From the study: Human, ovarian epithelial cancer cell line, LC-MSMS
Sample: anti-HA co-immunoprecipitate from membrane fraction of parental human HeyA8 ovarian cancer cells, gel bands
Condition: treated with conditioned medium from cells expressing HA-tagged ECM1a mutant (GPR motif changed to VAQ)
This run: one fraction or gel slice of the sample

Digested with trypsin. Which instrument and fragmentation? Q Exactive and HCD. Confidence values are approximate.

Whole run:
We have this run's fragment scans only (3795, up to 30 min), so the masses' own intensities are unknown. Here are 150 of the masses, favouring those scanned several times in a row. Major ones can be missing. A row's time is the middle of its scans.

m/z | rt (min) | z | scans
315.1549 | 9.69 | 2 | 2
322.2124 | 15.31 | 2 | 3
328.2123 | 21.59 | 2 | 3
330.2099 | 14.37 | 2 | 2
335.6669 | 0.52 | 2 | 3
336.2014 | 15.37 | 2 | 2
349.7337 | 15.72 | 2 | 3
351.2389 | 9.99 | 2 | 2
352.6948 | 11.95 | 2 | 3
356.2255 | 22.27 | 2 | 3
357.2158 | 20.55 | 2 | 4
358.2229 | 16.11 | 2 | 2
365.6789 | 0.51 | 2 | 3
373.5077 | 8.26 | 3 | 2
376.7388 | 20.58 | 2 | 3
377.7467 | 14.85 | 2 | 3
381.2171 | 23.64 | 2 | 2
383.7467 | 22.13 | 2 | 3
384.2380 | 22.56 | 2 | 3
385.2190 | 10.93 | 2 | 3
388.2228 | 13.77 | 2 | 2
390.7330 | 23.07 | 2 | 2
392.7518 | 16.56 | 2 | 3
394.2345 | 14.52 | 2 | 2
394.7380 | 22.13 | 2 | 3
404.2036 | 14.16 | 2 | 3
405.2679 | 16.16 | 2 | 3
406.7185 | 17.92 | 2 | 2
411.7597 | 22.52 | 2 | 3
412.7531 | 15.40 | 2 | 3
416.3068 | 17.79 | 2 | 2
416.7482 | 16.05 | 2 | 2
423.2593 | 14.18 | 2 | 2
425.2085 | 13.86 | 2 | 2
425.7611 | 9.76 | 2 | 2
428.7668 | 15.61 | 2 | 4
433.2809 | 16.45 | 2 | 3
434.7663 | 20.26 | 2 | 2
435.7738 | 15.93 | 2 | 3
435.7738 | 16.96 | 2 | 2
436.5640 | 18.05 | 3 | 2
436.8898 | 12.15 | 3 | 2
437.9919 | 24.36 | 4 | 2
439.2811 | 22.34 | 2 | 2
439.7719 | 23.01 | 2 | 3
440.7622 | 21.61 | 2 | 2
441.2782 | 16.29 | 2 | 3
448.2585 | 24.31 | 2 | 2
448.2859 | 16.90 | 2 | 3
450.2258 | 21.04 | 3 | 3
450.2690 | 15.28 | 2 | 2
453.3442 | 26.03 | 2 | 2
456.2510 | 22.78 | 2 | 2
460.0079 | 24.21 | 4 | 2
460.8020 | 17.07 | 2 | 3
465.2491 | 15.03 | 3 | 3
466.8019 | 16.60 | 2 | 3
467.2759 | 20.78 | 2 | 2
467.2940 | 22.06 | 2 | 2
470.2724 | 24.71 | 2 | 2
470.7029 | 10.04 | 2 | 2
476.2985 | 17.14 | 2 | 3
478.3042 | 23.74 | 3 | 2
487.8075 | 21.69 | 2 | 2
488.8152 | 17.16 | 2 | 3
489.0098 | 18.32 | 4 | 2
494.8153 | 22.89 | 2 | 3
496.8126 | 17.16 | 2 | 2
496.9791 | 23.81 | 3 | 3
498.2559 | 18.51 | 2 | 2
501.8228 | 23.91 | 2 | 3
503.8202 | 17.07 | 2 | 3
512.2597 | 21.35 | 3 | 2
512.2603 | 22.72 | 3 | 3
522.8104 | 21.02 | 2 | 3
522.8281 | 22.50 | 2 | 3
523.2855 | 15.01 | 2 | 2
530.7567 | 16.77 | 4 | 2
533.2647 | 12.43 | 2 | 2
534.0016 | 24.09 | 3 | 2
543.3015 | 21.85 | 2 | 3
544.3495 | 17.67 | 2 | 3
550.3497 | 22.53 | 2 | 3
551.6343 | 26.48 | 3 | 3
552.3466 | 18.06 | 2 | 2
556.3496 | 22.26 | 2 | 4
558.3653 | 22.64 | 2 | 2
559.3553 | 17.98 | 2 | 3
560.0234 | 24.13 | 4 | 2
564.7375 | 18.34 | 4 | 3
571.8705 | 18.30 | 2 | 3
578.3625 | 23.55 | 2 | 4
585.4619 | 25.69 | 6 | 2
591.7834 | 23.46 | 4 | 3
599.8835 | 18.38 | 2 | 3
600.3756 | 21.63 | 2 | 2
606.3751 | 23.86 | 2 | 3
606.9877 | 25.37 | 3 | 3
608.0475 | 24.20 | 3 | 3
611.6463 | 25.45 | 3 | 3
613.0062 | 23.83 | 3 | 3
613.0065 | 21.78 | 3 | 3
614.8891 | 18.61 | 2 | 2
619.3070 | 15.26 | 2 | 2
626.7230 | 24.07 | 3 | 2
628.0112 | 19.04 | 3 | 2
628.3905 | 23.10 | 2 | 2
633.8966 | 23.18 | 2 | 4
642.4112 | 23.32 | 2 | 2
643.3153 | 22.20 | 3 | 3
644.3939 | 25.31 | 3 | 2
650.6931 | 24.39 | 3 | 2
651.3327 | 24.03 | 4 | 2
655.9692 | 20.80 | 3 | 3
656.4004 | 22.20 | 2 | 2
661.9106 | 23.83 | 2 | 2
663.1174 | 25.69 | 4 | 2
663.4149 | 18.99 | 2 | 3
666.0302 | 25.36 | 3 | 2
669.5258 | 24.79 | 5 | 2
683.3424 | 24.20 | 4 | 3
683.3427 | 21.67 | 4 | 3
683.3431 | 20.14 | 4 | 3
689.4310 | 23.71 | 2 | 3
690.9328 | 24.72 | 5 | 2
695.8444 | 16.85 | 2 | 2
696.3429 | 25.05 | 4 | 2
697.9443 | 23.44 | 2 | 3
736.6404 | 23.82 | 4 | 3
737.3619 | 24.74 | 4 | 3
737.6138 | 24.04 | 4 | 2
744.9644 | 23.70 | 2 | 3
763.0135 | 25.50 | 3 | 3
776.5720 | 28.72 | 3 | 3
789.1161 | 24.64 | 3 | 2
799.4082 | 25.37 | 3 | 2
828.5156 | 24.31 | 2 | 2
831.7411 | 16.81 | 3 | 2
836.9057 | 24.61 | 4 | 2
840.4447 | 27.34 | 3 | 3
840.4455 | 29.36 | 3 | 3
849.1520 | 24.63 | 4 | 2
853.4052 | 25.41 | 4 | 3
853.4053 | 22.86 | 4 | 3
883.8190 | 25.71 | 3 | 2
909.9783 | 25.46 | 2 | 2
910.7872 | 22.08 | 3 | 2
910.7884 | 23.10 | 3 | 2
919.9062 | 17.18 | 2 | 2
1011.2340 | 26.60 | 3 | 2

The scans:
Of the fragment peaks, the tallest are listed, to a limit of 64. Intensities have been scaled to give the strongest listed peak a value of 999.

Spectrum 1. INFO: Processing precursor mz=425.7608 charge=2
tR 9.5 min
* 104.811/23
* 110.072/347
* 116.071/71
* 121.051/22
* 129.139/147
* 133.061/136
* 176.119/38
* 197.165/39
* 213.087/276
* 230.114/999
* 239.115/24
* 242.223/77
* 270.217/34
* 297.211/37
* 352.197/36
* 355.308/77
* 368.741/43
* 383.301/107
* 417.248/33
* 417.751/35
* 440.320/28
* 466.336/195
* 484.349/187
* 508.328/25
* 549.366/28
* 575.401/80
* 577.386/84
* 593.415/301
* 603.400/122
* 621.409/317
Best match: TQKFKAK - about even, 40%
Fragment annotation: 213.087 is b_2-NH3+ | 230.114 is b_2+ | 417.248 is precursor-NH3++ | 417.751 is precursor-NH3++ M+1 | 621.409 is y_5+

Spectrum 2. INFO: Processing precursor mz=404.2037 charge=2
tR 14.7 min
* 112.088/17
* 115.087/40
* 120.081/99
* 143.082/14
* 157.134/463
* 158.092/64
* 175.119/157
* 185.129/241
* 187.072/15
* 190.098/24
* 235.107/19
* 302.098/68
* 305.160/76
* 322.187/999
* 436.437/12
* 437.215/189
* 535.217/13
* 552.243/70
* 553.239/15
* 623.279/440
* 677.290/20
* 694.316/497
Best match: LAADDFR - almost certain, 99%
Fragment annotation: 112.088 is imm. R-NH3 | 115.087 is AA-CO internal | 120.081 is imm. F | 143.082 is AA internal | 157.134 is a_2+ | 158.092 is y_1-NH3+ | 175.119 is y_1+ | 185.129 is b_2+ | 187.072 is AD internal | 302.098 is ADD internal | 305.160 is y_2-NH3+ | 322.187 is y_2+ | 437.215 is y_3+ | 535.217 is y_4-NH3+ | 552.243 is y_4+ | 623.279 is y_5+ | 677.290 is y_6-NH3+ | 694.316 is y_6+

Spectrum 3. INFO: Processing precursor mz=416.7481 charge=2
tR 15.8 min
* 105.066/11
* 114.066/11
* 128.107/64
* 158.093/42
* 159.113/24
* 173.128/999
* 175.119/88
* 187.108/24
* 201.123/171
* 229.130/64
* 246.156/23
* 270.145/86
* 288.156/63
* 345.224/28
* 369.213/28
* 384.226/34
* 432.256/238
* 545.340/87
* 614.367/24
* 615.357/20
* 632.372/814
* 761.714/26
Best match: SISISVAR - almost certain, 99%
Fragment annotation: 158.093 is y_1-NH3+ | 159.113 is SV-CO internal | 173.128 is a_2+ | 175.119 is y_1+ | 187.108 is SV internal | 201.123 is b_2+ | 229.130 is y_2-NH3+ | 246.156 is y_2+ | 270.145 is b_3-H2O+ | 288.156 is b_3+ | 345.224 is y_3+ | 432.256 is y_4+ | 545.340 is y_5+ | 614.367 is y_6-H2O+ | 632.372 is y_6+

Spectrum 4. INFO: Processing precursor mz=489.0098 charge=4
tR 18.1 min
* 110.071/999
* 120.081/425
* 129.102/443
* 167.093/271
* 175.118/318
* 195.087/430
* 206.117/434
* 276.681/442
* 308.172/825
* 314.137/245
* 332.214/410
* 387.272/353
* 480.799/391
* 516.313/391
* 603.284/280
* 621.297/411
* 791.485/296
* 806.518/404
Best match: LGHPDTLNQGEFKELVR - highly likely, 90%
Fragment annotation: 110.071 is imm. H | 120.081 is imm. F | 167.093 is GH-CO internal | 175.118 is y_1+ | 195.087 is GH internal | 308.172 is b_3+ | 314.137 is PDT internal | 387.272 is y_3+ | 516.313 is y_4+ | 603.284 is b_6-H2O+ | 621.297 is b_6+ | 791.485 is y_6+

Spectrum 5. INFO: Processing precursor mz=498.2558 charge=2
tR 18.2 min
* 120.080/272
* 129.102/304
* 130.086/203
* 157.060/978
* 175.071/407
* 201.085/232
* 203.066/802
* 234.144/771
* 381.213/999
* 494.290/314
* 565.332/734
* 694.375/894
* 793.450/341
Best match: SDVEAIFSK - almost certain, 99%
Fragment annotation: 120.080 is imm. F | 129.102 is y_1-H2O+ | 130.086 is y_1-NH3+ | 175.071 is a_2+ | 201.085 is EA internal | 203.066 is b_2+ | 234.144 is y_2+ | 381.213 is y_3+ | 565.332 is y_5+ | 694.375 is y_6+ | 793.450 is y_7+

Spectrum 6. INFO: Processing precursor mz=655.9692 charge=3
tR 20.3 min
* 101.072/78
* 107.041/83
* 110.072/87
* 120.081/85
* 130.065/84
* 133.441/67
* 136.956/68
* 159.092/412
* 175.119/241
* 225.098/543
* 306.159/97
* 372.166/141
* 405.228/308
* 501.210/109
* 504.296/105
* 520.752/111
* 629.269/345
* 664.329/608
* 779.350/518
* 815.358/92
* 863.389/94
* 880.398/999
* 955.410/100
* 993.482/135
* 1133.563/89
Best match: SHFEQWGTLTDC(cam)VVMR - almost certain, 99%
Fragment annotation: 101.072 is imm. Q | 110.072 is imm. H | 120.081 is imm. F | 159.092 is imm. W | 175.119 is y_1+ | 225.098 is b_2+ | 306.159 is y_2+ | 372.166 is b_3+ | 405.228 is y_3+ | 501.210 is b_4+ | 504.296 is y_4+ | 629.269 is b_5+ | 664.329 is y_5+ | 779.350 is y_6+ | 880.398 is y_7+ | 955.410 is b_8-H2O+ | 993.482 is y_8+

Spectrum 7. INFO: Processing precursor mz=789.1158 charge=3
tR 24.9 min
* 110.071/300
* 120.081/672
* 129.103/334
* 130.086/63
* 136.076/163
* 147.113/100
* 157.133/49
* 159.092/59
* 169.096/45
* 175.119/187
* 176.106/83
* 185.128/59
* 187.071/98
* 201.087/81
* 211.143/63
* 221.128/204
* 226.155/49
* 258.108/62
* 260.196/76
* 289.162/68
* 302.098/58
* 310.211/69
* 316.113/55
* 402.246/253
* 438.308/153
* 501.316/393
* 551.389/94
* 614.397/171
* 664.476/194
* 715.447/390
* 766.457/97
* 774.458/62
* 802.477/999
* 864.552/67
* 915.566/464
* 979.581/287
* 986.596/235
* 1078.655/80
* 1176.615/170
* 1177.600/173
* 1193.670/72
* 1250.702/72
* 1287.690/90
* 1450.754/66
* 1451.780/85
Best match: KPLVIIAEDVDGEALSTLVLNR - almost certain, 99%
Fragment annotation: 157.133 is IA-CO internal | 175.119 is y_1+ | 185.128 is IA internal | 187.071 is GE internal | 201.087 is AE internal | 211.143 is b_4-NH3++ | 226.155 is b_2+ | 258.108 is GEA internal | 289.162 is y_2+ | 302.098 is DGE internal | 310.211 is PLV internal | 316.113 is AED internal | 402.246 is y_3+ | 438.308 is b_4+ | 501.316 is y_4+ | 551.389 is b_5+ | 614.397 is y_5+ | 664.476 is b_6+ | 715.447 is y_6+ | 802.477 is y_7+ | 864.552 is b_8+ | 915.566 is y_8+ | 979.581 is b_9+ | 986.596 is y_9+ | 1078.655 is b_10+ | 1193.670 is b_11+ | 1250.702 is b_12+ | 1287.690 is y_12+

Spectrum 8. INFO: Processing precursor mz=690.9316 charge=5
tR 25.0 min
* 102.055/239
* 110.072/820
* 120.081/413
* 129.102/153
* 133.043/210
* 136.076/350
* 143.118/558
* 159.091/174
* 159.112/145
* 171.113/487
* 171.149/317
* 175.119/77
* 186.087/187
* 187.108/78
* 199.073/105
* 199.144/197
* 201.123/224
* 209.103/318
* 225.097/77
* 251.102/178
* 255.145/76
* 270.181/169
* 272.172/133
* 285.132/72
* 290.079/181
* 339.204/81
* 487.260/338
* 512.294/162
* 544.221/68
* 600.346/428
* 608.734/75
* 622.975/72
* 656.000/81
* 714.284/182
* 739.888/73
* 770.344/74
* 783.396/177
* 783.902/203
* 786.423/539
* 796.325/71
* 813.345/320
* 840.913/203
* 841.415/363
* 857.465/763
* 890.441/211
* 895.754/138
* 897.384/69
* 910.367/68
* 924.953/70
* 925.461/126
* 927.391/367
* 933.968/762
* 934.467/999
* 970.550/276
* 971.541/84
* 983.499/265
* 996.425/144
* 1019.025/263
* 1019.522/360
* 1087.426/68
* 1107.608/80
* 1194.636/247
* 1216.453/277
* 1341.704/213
Best match: ANEFHDVNC(cam)EVVAVSVDSHFSHLAWINTPR - almost certain, 99%
Fragment annotation: 102.055 is imm. E | 110.072 is imm. H | 120.081 is imm. F | 133.043 is imm. C(cam) | 143.118 is VA-CO internal | 159.091 is imm. W | 159.112 is VS-CO internal | 171.113 is VA internal | 171.149 is VV-CO internal | 175.119 is y_1+ | 186.087 is b_2+ | 187.108 is VS internal | 199.144 is VV internal | 225.097 is SH internal | 255.145 is y_2-NH3+ | 270.181 is VVA internal | 272.172 is y_2+ | 285.132 is FH internal | 290.079 is C(cam)E internal | 487.260 is y_4+ | 544.221 is b_9++ | 600.346 is y_5+ | 608.734 is b_10++ | 622.975 is y_16+++ | 656.000 is y_17+++ | 714.284 is b_6+ | 739.888 is y_12++ | 783.396 is y_13++ | 783.902 is y_13++ M+1 | 786.423 is y_6+ | 796.325 is b_7-NH3+ | 813.345 is b_7+ | 840.913 is y_14++ | 841.415 is y_14++ M+1 | 857.465 is y_7+ | 890.441 is y_15++ | 910.367 is b_8-NH3+ | 924.953 is y_16-H2O++ | 925.461 is y_16-NH3++ | 927.391 is b_8+ | 933.968 is y_16++ | 934.467 is y_16++ M+1 | 970.550 is y_8+ | 983.499 is y_17++ | 1019.025 is y_18++ | 1019.522 is y_18++ M+1 | 1087.426 is b_9+ | 1107.608 is y_9+ | 1194.636 is y_10+ | 1216.453 is b_10+ | 1341.704 is y_11+

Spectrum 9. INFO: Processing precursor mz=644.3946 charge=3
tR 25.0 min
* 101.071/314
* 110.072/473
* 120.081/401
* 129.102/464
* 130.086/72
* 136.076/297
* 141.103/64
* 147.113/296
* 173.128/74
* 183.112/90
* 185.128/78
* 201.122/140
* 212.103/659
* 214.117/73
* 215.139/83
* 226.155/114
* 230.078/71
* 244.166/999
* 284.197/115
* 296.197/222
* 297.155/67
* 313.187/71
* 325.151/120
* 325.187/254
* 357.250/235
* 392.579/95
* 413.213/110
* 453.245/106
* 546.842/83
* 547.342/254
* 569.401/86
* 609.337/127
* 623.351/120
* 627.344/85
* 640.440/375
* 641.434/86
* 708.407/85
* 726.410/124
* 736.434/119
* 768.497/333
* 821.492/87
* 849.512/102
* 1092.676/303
Best match: VTIAQGGVLPNIQAVLLPK - almost certain, 99%
Fragment annotation: 101.071 is imm. Q | 129.102 is y_1-H2O+ | 130.086 is y_1-NH3+ | 147.113 is y_1+ | 173.128 is a_2+ | 183.112 is b_2-H2O+ | 185.128 is IA internal | 201.122 is b_2+ | 212.103 is PN internal | 214.117 is GGV internal | 215.139 is TI internal | 226.155 is y_2-H2O+ | 244.166 is y_2+ | 284.197 is AVL internal | 296.197 is b_3-H2O+ | 313.187 is IAQ internal | 325.187 is LPN internal | 357.250 is y_3+ | 453.245 is PNIQ internal | 546.842 is y_10++ | 569.401 is y_5+ | 609.337 is b_7-H2O+ | 623.351 is PNIQAV internal | 627.344 is b_7+ | 640.440 is y_6+ | 708.407 is b_8-H2O+ | 726.410 is b_8+ | 768.497 is y_7+ | 821.492 is b_9-H2O+ | 1092.676 is y_10+

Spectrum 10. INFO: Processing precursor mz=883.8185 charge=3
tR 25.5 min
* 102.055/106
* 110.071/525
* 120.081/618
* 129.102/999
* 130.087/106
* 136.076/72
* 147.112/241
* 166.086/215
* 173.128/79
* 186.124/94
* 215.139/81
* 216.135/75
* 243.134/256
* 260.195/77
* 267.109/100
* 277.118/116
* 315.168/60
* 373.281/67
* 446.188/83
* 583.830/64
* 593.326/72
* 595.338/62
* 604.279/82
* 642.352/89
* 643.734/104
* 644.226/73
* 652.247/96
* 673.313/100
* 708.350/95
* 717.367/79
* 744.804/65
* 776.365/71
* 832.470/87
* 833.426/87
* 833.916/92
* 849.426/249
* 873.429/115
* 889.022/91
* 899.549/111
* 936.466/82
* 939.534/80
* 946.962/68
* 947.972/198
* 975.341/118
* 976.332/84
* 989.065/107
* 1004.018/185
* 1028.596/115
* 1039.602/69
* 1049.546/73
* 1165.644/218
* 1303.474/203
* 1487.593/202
Best match: SKDDQVTVIGAGVTLHEALAAAELLK - highly likely, 90%
Fragment annotation: 102.055 is imm. E | 110.071 is imm. H | 129.102 is y_1-H2O+ | 130.087 is y_1-NH3+ | 147.112 is y_1+ | 166.086 is b_3++ | 216.135 is b_2+ | 260.195 is y_2+ | 373.281 is y_3+ | 446.188 is b_4+ | 673.313 is b_6+ | 832.470 is y_17++ | 873.429 is b_8+ | 889.022 is y_18++ | 899.549 is y_9+ | 989.065 is y_20++ | 1028.596 is y_10+ | 1165.644 is y_11+

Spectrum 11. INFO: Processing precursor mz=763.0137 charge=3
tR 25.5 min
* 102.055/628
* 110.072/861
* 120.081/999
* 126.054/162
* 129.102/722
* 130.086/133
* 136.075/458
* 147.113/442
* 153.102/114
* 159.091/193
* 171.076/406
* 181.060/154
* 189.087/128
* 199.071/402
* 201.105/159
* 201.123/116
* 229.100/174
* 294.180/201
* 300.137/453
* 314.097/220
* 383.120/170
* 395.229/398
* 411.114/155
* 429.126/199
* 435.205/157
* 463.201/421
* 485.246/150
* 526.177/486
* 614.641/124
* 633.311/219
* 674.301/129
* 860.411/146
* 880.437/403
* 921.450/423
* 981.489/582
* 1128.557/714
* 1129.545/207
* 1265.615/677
Best match: ESDDPMAYIHFTAEGEVTFK - highly likely, 90%
Fragment annotation: 102.055 is a_1+ | 110.072 is imm. H | 120.081 is imm. F | 129.102 is y_1-H2O+ | 130.086 is y_1-NH3+ | 136.075 is imm. Y | 147.113 is y_1+ | 189.087 is a_2+ | 199.071 is b_2-H2O+ | 201.105 is PM-CO internal | 201.123 is VT internal | 229.100 is PM internal | 294.180 is y_2+ | 300.137 is PMA internal | 314.097 is b_3-H2O+ | 395.229 is y_3+ | 429.126 is b_4-H2O+ | 463.201 is PMAY internal | 526.177 is b_5-H2O+ | 633.311 is y_11++ | 880.437 is y_8+ | 981.489 is y_9+ | 1128.557 is y_10+ | 1265.615 is y_11+

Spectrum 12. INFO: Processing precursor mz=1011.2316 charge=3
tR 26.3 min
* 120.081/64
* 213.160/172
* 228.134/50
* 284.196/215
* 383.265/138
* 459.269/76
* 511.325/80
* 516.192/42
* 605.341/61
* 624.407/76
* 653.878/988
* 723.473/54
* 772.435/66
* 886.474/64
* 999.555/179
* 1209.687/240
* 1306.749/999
Best match: IVAVIGAVVDVQFDEGLPPILNALEVQGR - highly likely, 90%
Fragment annotation: 120.081 is imm. F | 213.160 is b_2+ | 228.134 is VQ internal | 284.196 is b_3+ | 383.265 is b_4+ | 459.269 is y_4+ | 624.407 is b_7+ | 653.878 is y_12++ | 723.473 is b_8+ | 772.435 is y_7+ | 886.474 is y_8+ | 999.555 is y_9+ | 1209.687 is y_11+ | 1306.749 is y_12+

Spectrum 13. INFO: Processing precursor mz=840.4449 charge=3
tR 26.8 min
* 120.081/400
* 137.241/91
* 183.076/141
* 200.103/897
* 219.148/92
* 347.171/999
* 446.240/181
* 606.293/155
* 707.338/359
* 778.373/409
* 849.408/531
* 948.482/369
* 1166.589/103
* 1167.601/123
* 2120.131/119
Best match: AQFVPLPVSVSVEFAVAATDC(cam)IAK - highly likely, 90%
Fragment annotation: 120.081 is imm. F | 183.076 is b_2-NH3+ | 200.103 is b_2+ | 347.171 is b_3+ | 446.240 is b_4+ | 606.293 is y_5+ | 707.338 is y_6+ | 778.373 is y_7+ | 849.408 is y_8+ | 948.482 is y_9+ | 1166.589 is y_11+ | 1167.601 is y_11+ M+1

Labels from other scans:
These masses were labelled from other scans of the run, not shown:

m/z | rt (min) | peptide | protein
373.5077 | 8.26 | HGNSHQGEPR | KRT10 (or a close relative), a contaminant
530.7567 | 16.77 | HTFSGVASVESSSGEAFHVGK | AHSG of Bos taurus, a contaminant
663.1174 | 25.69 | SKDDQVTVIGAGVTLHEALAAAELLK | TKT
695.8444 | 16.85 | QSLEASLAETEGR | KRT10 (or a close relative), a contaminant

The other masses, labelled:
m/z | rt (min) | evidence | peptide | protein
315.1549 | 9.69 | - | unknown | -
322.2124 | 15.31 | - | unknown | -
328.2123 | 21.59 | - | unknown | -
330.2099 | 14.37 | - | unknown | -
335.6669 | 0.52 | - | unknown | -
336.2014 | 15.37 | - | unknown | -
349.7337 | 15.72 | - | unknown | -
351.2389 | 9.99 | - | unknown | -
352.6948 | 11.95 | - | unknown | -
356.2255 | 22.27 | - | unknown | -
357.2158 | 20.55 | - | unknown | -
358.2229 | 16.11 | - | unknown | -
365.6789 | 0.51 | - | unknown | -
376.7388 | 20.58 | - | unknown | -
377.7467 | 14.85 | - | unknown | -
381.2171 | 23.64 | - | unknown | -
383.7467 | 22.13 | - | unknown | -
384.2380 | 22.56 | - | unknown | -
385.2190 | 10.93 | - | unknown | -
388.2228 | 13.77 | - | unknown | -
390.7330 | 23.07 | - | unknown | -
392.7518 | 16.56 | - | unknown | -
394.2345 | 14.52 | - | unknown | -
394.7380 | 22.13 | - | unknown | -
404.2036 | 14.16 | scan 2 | LAADDFR | KRT10 (or a close relative), a contaminant
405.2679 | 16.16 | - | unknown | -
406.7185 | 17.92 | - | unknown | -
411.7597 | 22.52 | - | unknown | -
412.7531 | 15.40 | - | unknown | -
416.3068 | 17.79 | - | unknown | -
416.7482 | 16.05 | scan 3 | SISISVAR | KRT1 (or a close relative), a contaminant
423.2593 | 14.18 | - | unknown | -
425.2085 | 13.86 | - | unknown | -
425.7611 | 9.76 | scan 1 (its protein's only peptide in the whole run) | TQKFKAK (only a guess) | ANKRD13B, if the peptide is right (rests on one peptide)
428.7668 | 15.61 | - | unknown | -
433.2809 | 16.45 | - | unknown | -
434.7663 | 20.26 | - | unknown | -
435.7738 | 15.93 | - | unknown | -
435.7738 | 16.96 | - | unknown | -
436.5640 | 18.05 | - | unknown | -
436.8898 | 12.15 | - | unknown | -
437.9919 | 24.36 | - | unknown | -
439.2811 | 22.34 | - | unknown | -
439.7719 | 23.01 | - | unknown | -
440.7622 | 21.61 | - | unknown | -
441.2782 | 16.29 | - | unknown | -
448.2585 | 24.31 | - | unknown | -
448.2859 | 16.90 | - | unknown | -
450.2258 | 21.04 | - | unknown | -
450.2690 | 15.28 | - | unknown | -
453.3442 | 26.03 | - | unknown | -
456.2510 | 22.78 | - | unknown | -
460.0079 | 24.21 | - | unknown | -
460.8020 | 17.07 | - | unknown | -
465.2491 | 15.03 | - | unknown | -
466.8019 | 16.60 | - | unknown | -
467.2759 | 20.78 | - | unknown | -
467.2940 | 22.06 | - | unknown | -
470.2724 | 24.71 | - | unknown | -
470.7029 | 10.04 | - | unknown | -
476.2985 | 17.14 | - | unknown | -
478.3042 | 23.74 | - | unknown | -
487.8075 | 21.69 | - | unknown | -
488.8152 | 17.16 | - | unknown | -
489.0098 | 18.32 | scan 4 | LGHPDTLNQGEFKELVR | S100A9
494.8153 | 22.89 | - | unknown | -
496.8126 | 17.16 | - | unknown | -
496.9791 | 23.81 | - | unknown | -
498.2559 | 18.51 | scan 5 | SDVEAIFSK | HNRNPC (or a close relative)
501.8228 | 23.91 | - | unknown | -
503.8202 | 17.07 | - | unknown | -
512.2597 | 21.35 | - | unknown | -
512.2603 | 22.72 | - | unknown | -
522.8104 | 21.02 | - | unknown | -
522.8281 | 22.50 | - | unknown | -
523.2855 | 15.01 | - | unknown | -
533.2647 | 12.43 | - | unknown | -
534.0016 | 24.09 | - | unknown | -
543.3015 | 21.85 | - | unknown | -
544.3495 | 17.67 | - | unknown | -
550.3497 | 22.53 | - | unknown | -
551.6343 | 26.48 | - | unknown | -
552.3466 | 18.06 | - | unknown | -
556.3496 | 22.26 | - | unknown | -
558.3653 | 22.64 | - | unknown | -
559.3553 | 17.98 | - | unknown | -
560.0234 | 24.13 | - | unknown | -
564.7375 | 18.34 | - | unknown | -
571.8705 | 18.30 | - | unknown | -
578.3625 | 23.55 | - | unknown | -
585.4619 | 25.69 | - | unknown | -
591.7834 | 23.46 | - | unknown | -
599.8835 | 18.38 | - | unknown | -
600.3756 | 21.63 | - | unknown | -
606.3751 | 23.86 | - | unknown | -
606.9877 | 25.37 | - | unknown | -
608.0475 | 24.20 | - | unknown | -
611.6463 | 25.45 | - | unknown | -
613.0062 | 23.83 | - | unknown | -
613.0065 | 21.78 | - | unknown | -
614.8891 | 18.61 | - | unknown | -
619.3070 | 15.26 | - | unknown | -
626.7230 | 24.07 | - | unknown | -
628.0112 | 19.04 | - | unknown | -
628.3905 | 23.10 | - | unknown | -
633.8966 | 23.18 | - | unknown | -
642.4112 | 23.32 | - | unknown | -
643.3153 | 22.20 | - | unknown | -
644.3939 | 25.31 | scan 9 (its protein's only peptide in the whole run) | VTIAQGGVLPNIQAVLLPK | H2AC1 (or a close relative) (rests on one peptide)
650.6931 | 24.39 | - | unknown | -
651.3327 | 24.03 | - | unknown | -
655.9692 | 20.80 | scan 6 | SHFEQWGTLTDC(cam)VVMR | HNRNPA1 (or a close relative)
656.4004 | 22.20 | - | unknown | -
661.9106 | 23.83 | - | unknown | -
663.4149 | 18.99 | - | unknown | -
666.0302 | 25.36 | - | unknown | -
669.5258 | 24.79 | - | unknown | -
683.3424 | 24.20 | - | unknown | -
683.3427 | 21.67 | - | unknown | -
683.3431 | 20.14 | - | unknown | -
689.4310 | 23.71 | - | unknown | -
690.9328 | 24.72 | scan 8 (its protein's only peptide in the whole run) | ANEFHDVNC(cam)EVVAVSVDSHFSHLAWINTPR | PRDX3 (rests on one peptide)
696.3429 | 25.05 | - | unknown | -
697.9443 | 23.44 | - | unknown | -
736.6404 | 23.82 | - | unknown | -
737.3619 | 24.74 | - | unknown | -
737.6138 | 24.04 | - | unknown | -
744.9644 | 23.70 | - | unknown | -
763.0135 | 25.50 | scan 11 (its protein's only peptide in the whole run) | ESDDPMAYIHFTAEGEVTFK | HSP90B1 (rests on one peptide)
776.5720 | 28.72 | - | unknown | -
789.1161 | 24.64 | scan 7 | KPLVIIAEDVDGEALSTLVLNR | HSPD1
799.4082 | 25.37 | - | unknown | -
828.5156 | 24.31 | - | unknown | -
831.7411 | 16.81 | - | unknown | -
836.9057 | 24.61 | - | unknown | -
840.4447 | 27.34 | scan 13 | AQFVPLPVSVSVEFAVAATDC(cam)IAK | AHSG of Bos taurus, a contaminant
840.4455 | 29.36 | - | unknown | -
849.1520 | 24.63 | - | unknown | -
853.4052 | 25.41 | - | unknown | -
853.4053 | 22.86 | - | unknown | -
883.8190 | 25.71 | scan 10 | SKDDQVTVIGAGVTLHEALAAAELLK | TKT
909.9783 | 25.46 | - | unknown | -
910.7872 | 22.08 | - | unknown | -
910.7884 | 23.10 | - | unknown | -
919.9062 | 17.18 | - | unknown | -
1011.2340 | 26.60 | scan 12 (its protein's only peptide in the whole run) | IVAVIGAVVDVQFDEGLPPILNALEVQGR | ATP5F1B (rests on one peptide)

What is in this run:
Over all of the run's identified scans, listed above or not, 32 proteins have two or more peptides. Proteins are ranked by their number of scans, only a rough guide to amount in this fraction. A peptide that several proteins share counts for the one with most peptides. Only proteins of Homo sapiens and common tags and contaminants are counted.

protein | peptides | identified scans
Keratin, type II cytoskeletal 1 (KRT1, P04264), a common contaminant | 25 | 32
Alpha-2-HS-glycoprotein (AHSG, P12763, Bos taurus), a common contaminant | 2 | 27
Keratin, type I cytoskeletal 10 (KRT10, P13645), a common contaminant | 20 | 26
Trypsin (P00761, Sus scrofa), a common contaminant | 9 | 23
Keratin, type II cytoskeletal 2 epidermal (KRT2, P35908), a common contaminant | 20 | 22
Albumin (ALB, P02769, Bos taurus), a common contaminant | 6 | 18
Keratin, type I cytoskeletal 9 (KRT9, P35527), a common contaminant | 14 | 17
Hornerin (HRNR, Q86YZ3), a common contaminant | 10 | 10
60 kDa heat shock protein, mitochondrial (HSPD1, P10809) | 3 | 8
Heterogeneous nuclear ribonucleoproteins C1/C2 (HNRNPC, P07910) | 7 | 7
Dermcidin (DCD, P81605), a common contaminant | 5 | 6
Transketolase (TKT, P29401) | 2 | 6
Keratin, type I cytoskeletal 14 (KRT14, P02533), a common contaminant | 5 | 5
Actin, cytoplasmic 2 (ACTG1, P63261) (or a close relative) | 3 | 4
Alpha-enolase (ENO1, P06733) | 2 | 4
Keratin, type II cytoskeletal 5 (KRT5, P13647), a common contaminant | 3 | 3
Keratin, type II cytoskeletal 6C (KRT6C, P48668) (or a close relative), a common contaminant | 3 | 3
Fructose-bisphosphate aldolase A (ALDOA, P04075) | 3 | 3
Heat shock cognate 71 kDa protein (HSPA8, P11142) | 3 | 3
Tubulin alpha-1A chain (TUBA1A, Q71U36) (or a close relative) | 3 | 3
Desmoglein-1 (DSG1, Q02413), a common contaminant | 3 | 3
Elongation factor 2 (EEF2, P13639) | 3 | 3
Caspase-14 (CASP14, P31944), a common contaminant | 3 | 3
Protein S100-A9 (S100A9, P06702) | 2 | 3
Guanine nucleotide-binding protein G(s) subunit alpha isoforms short (GNAS, P63092) (or a close relative) | 2 | 2
Serpin B3 (SERPINB3, P29508) (or a close relative) | 2 | 2
ATP-dependent RNA helicase A (DHX9, Q08211) | 2 | 2
Heterogeneous nuclear ribonucleoprotein A1 (HNRNPA1, P09651) (or a close relative) | 2 | 2
Heterogeneous nuclear ribonucleoproteins A2/B1 (HNRNPA2B1, P22626) | 2 | 2
Protein S100-A7 (S100A7, P31151) | 2 | 2
Hemoglobin subunit beta (HBB, P68871) | 2 | 2
Arginase-1 (ARG1, P05089) | 2 | 2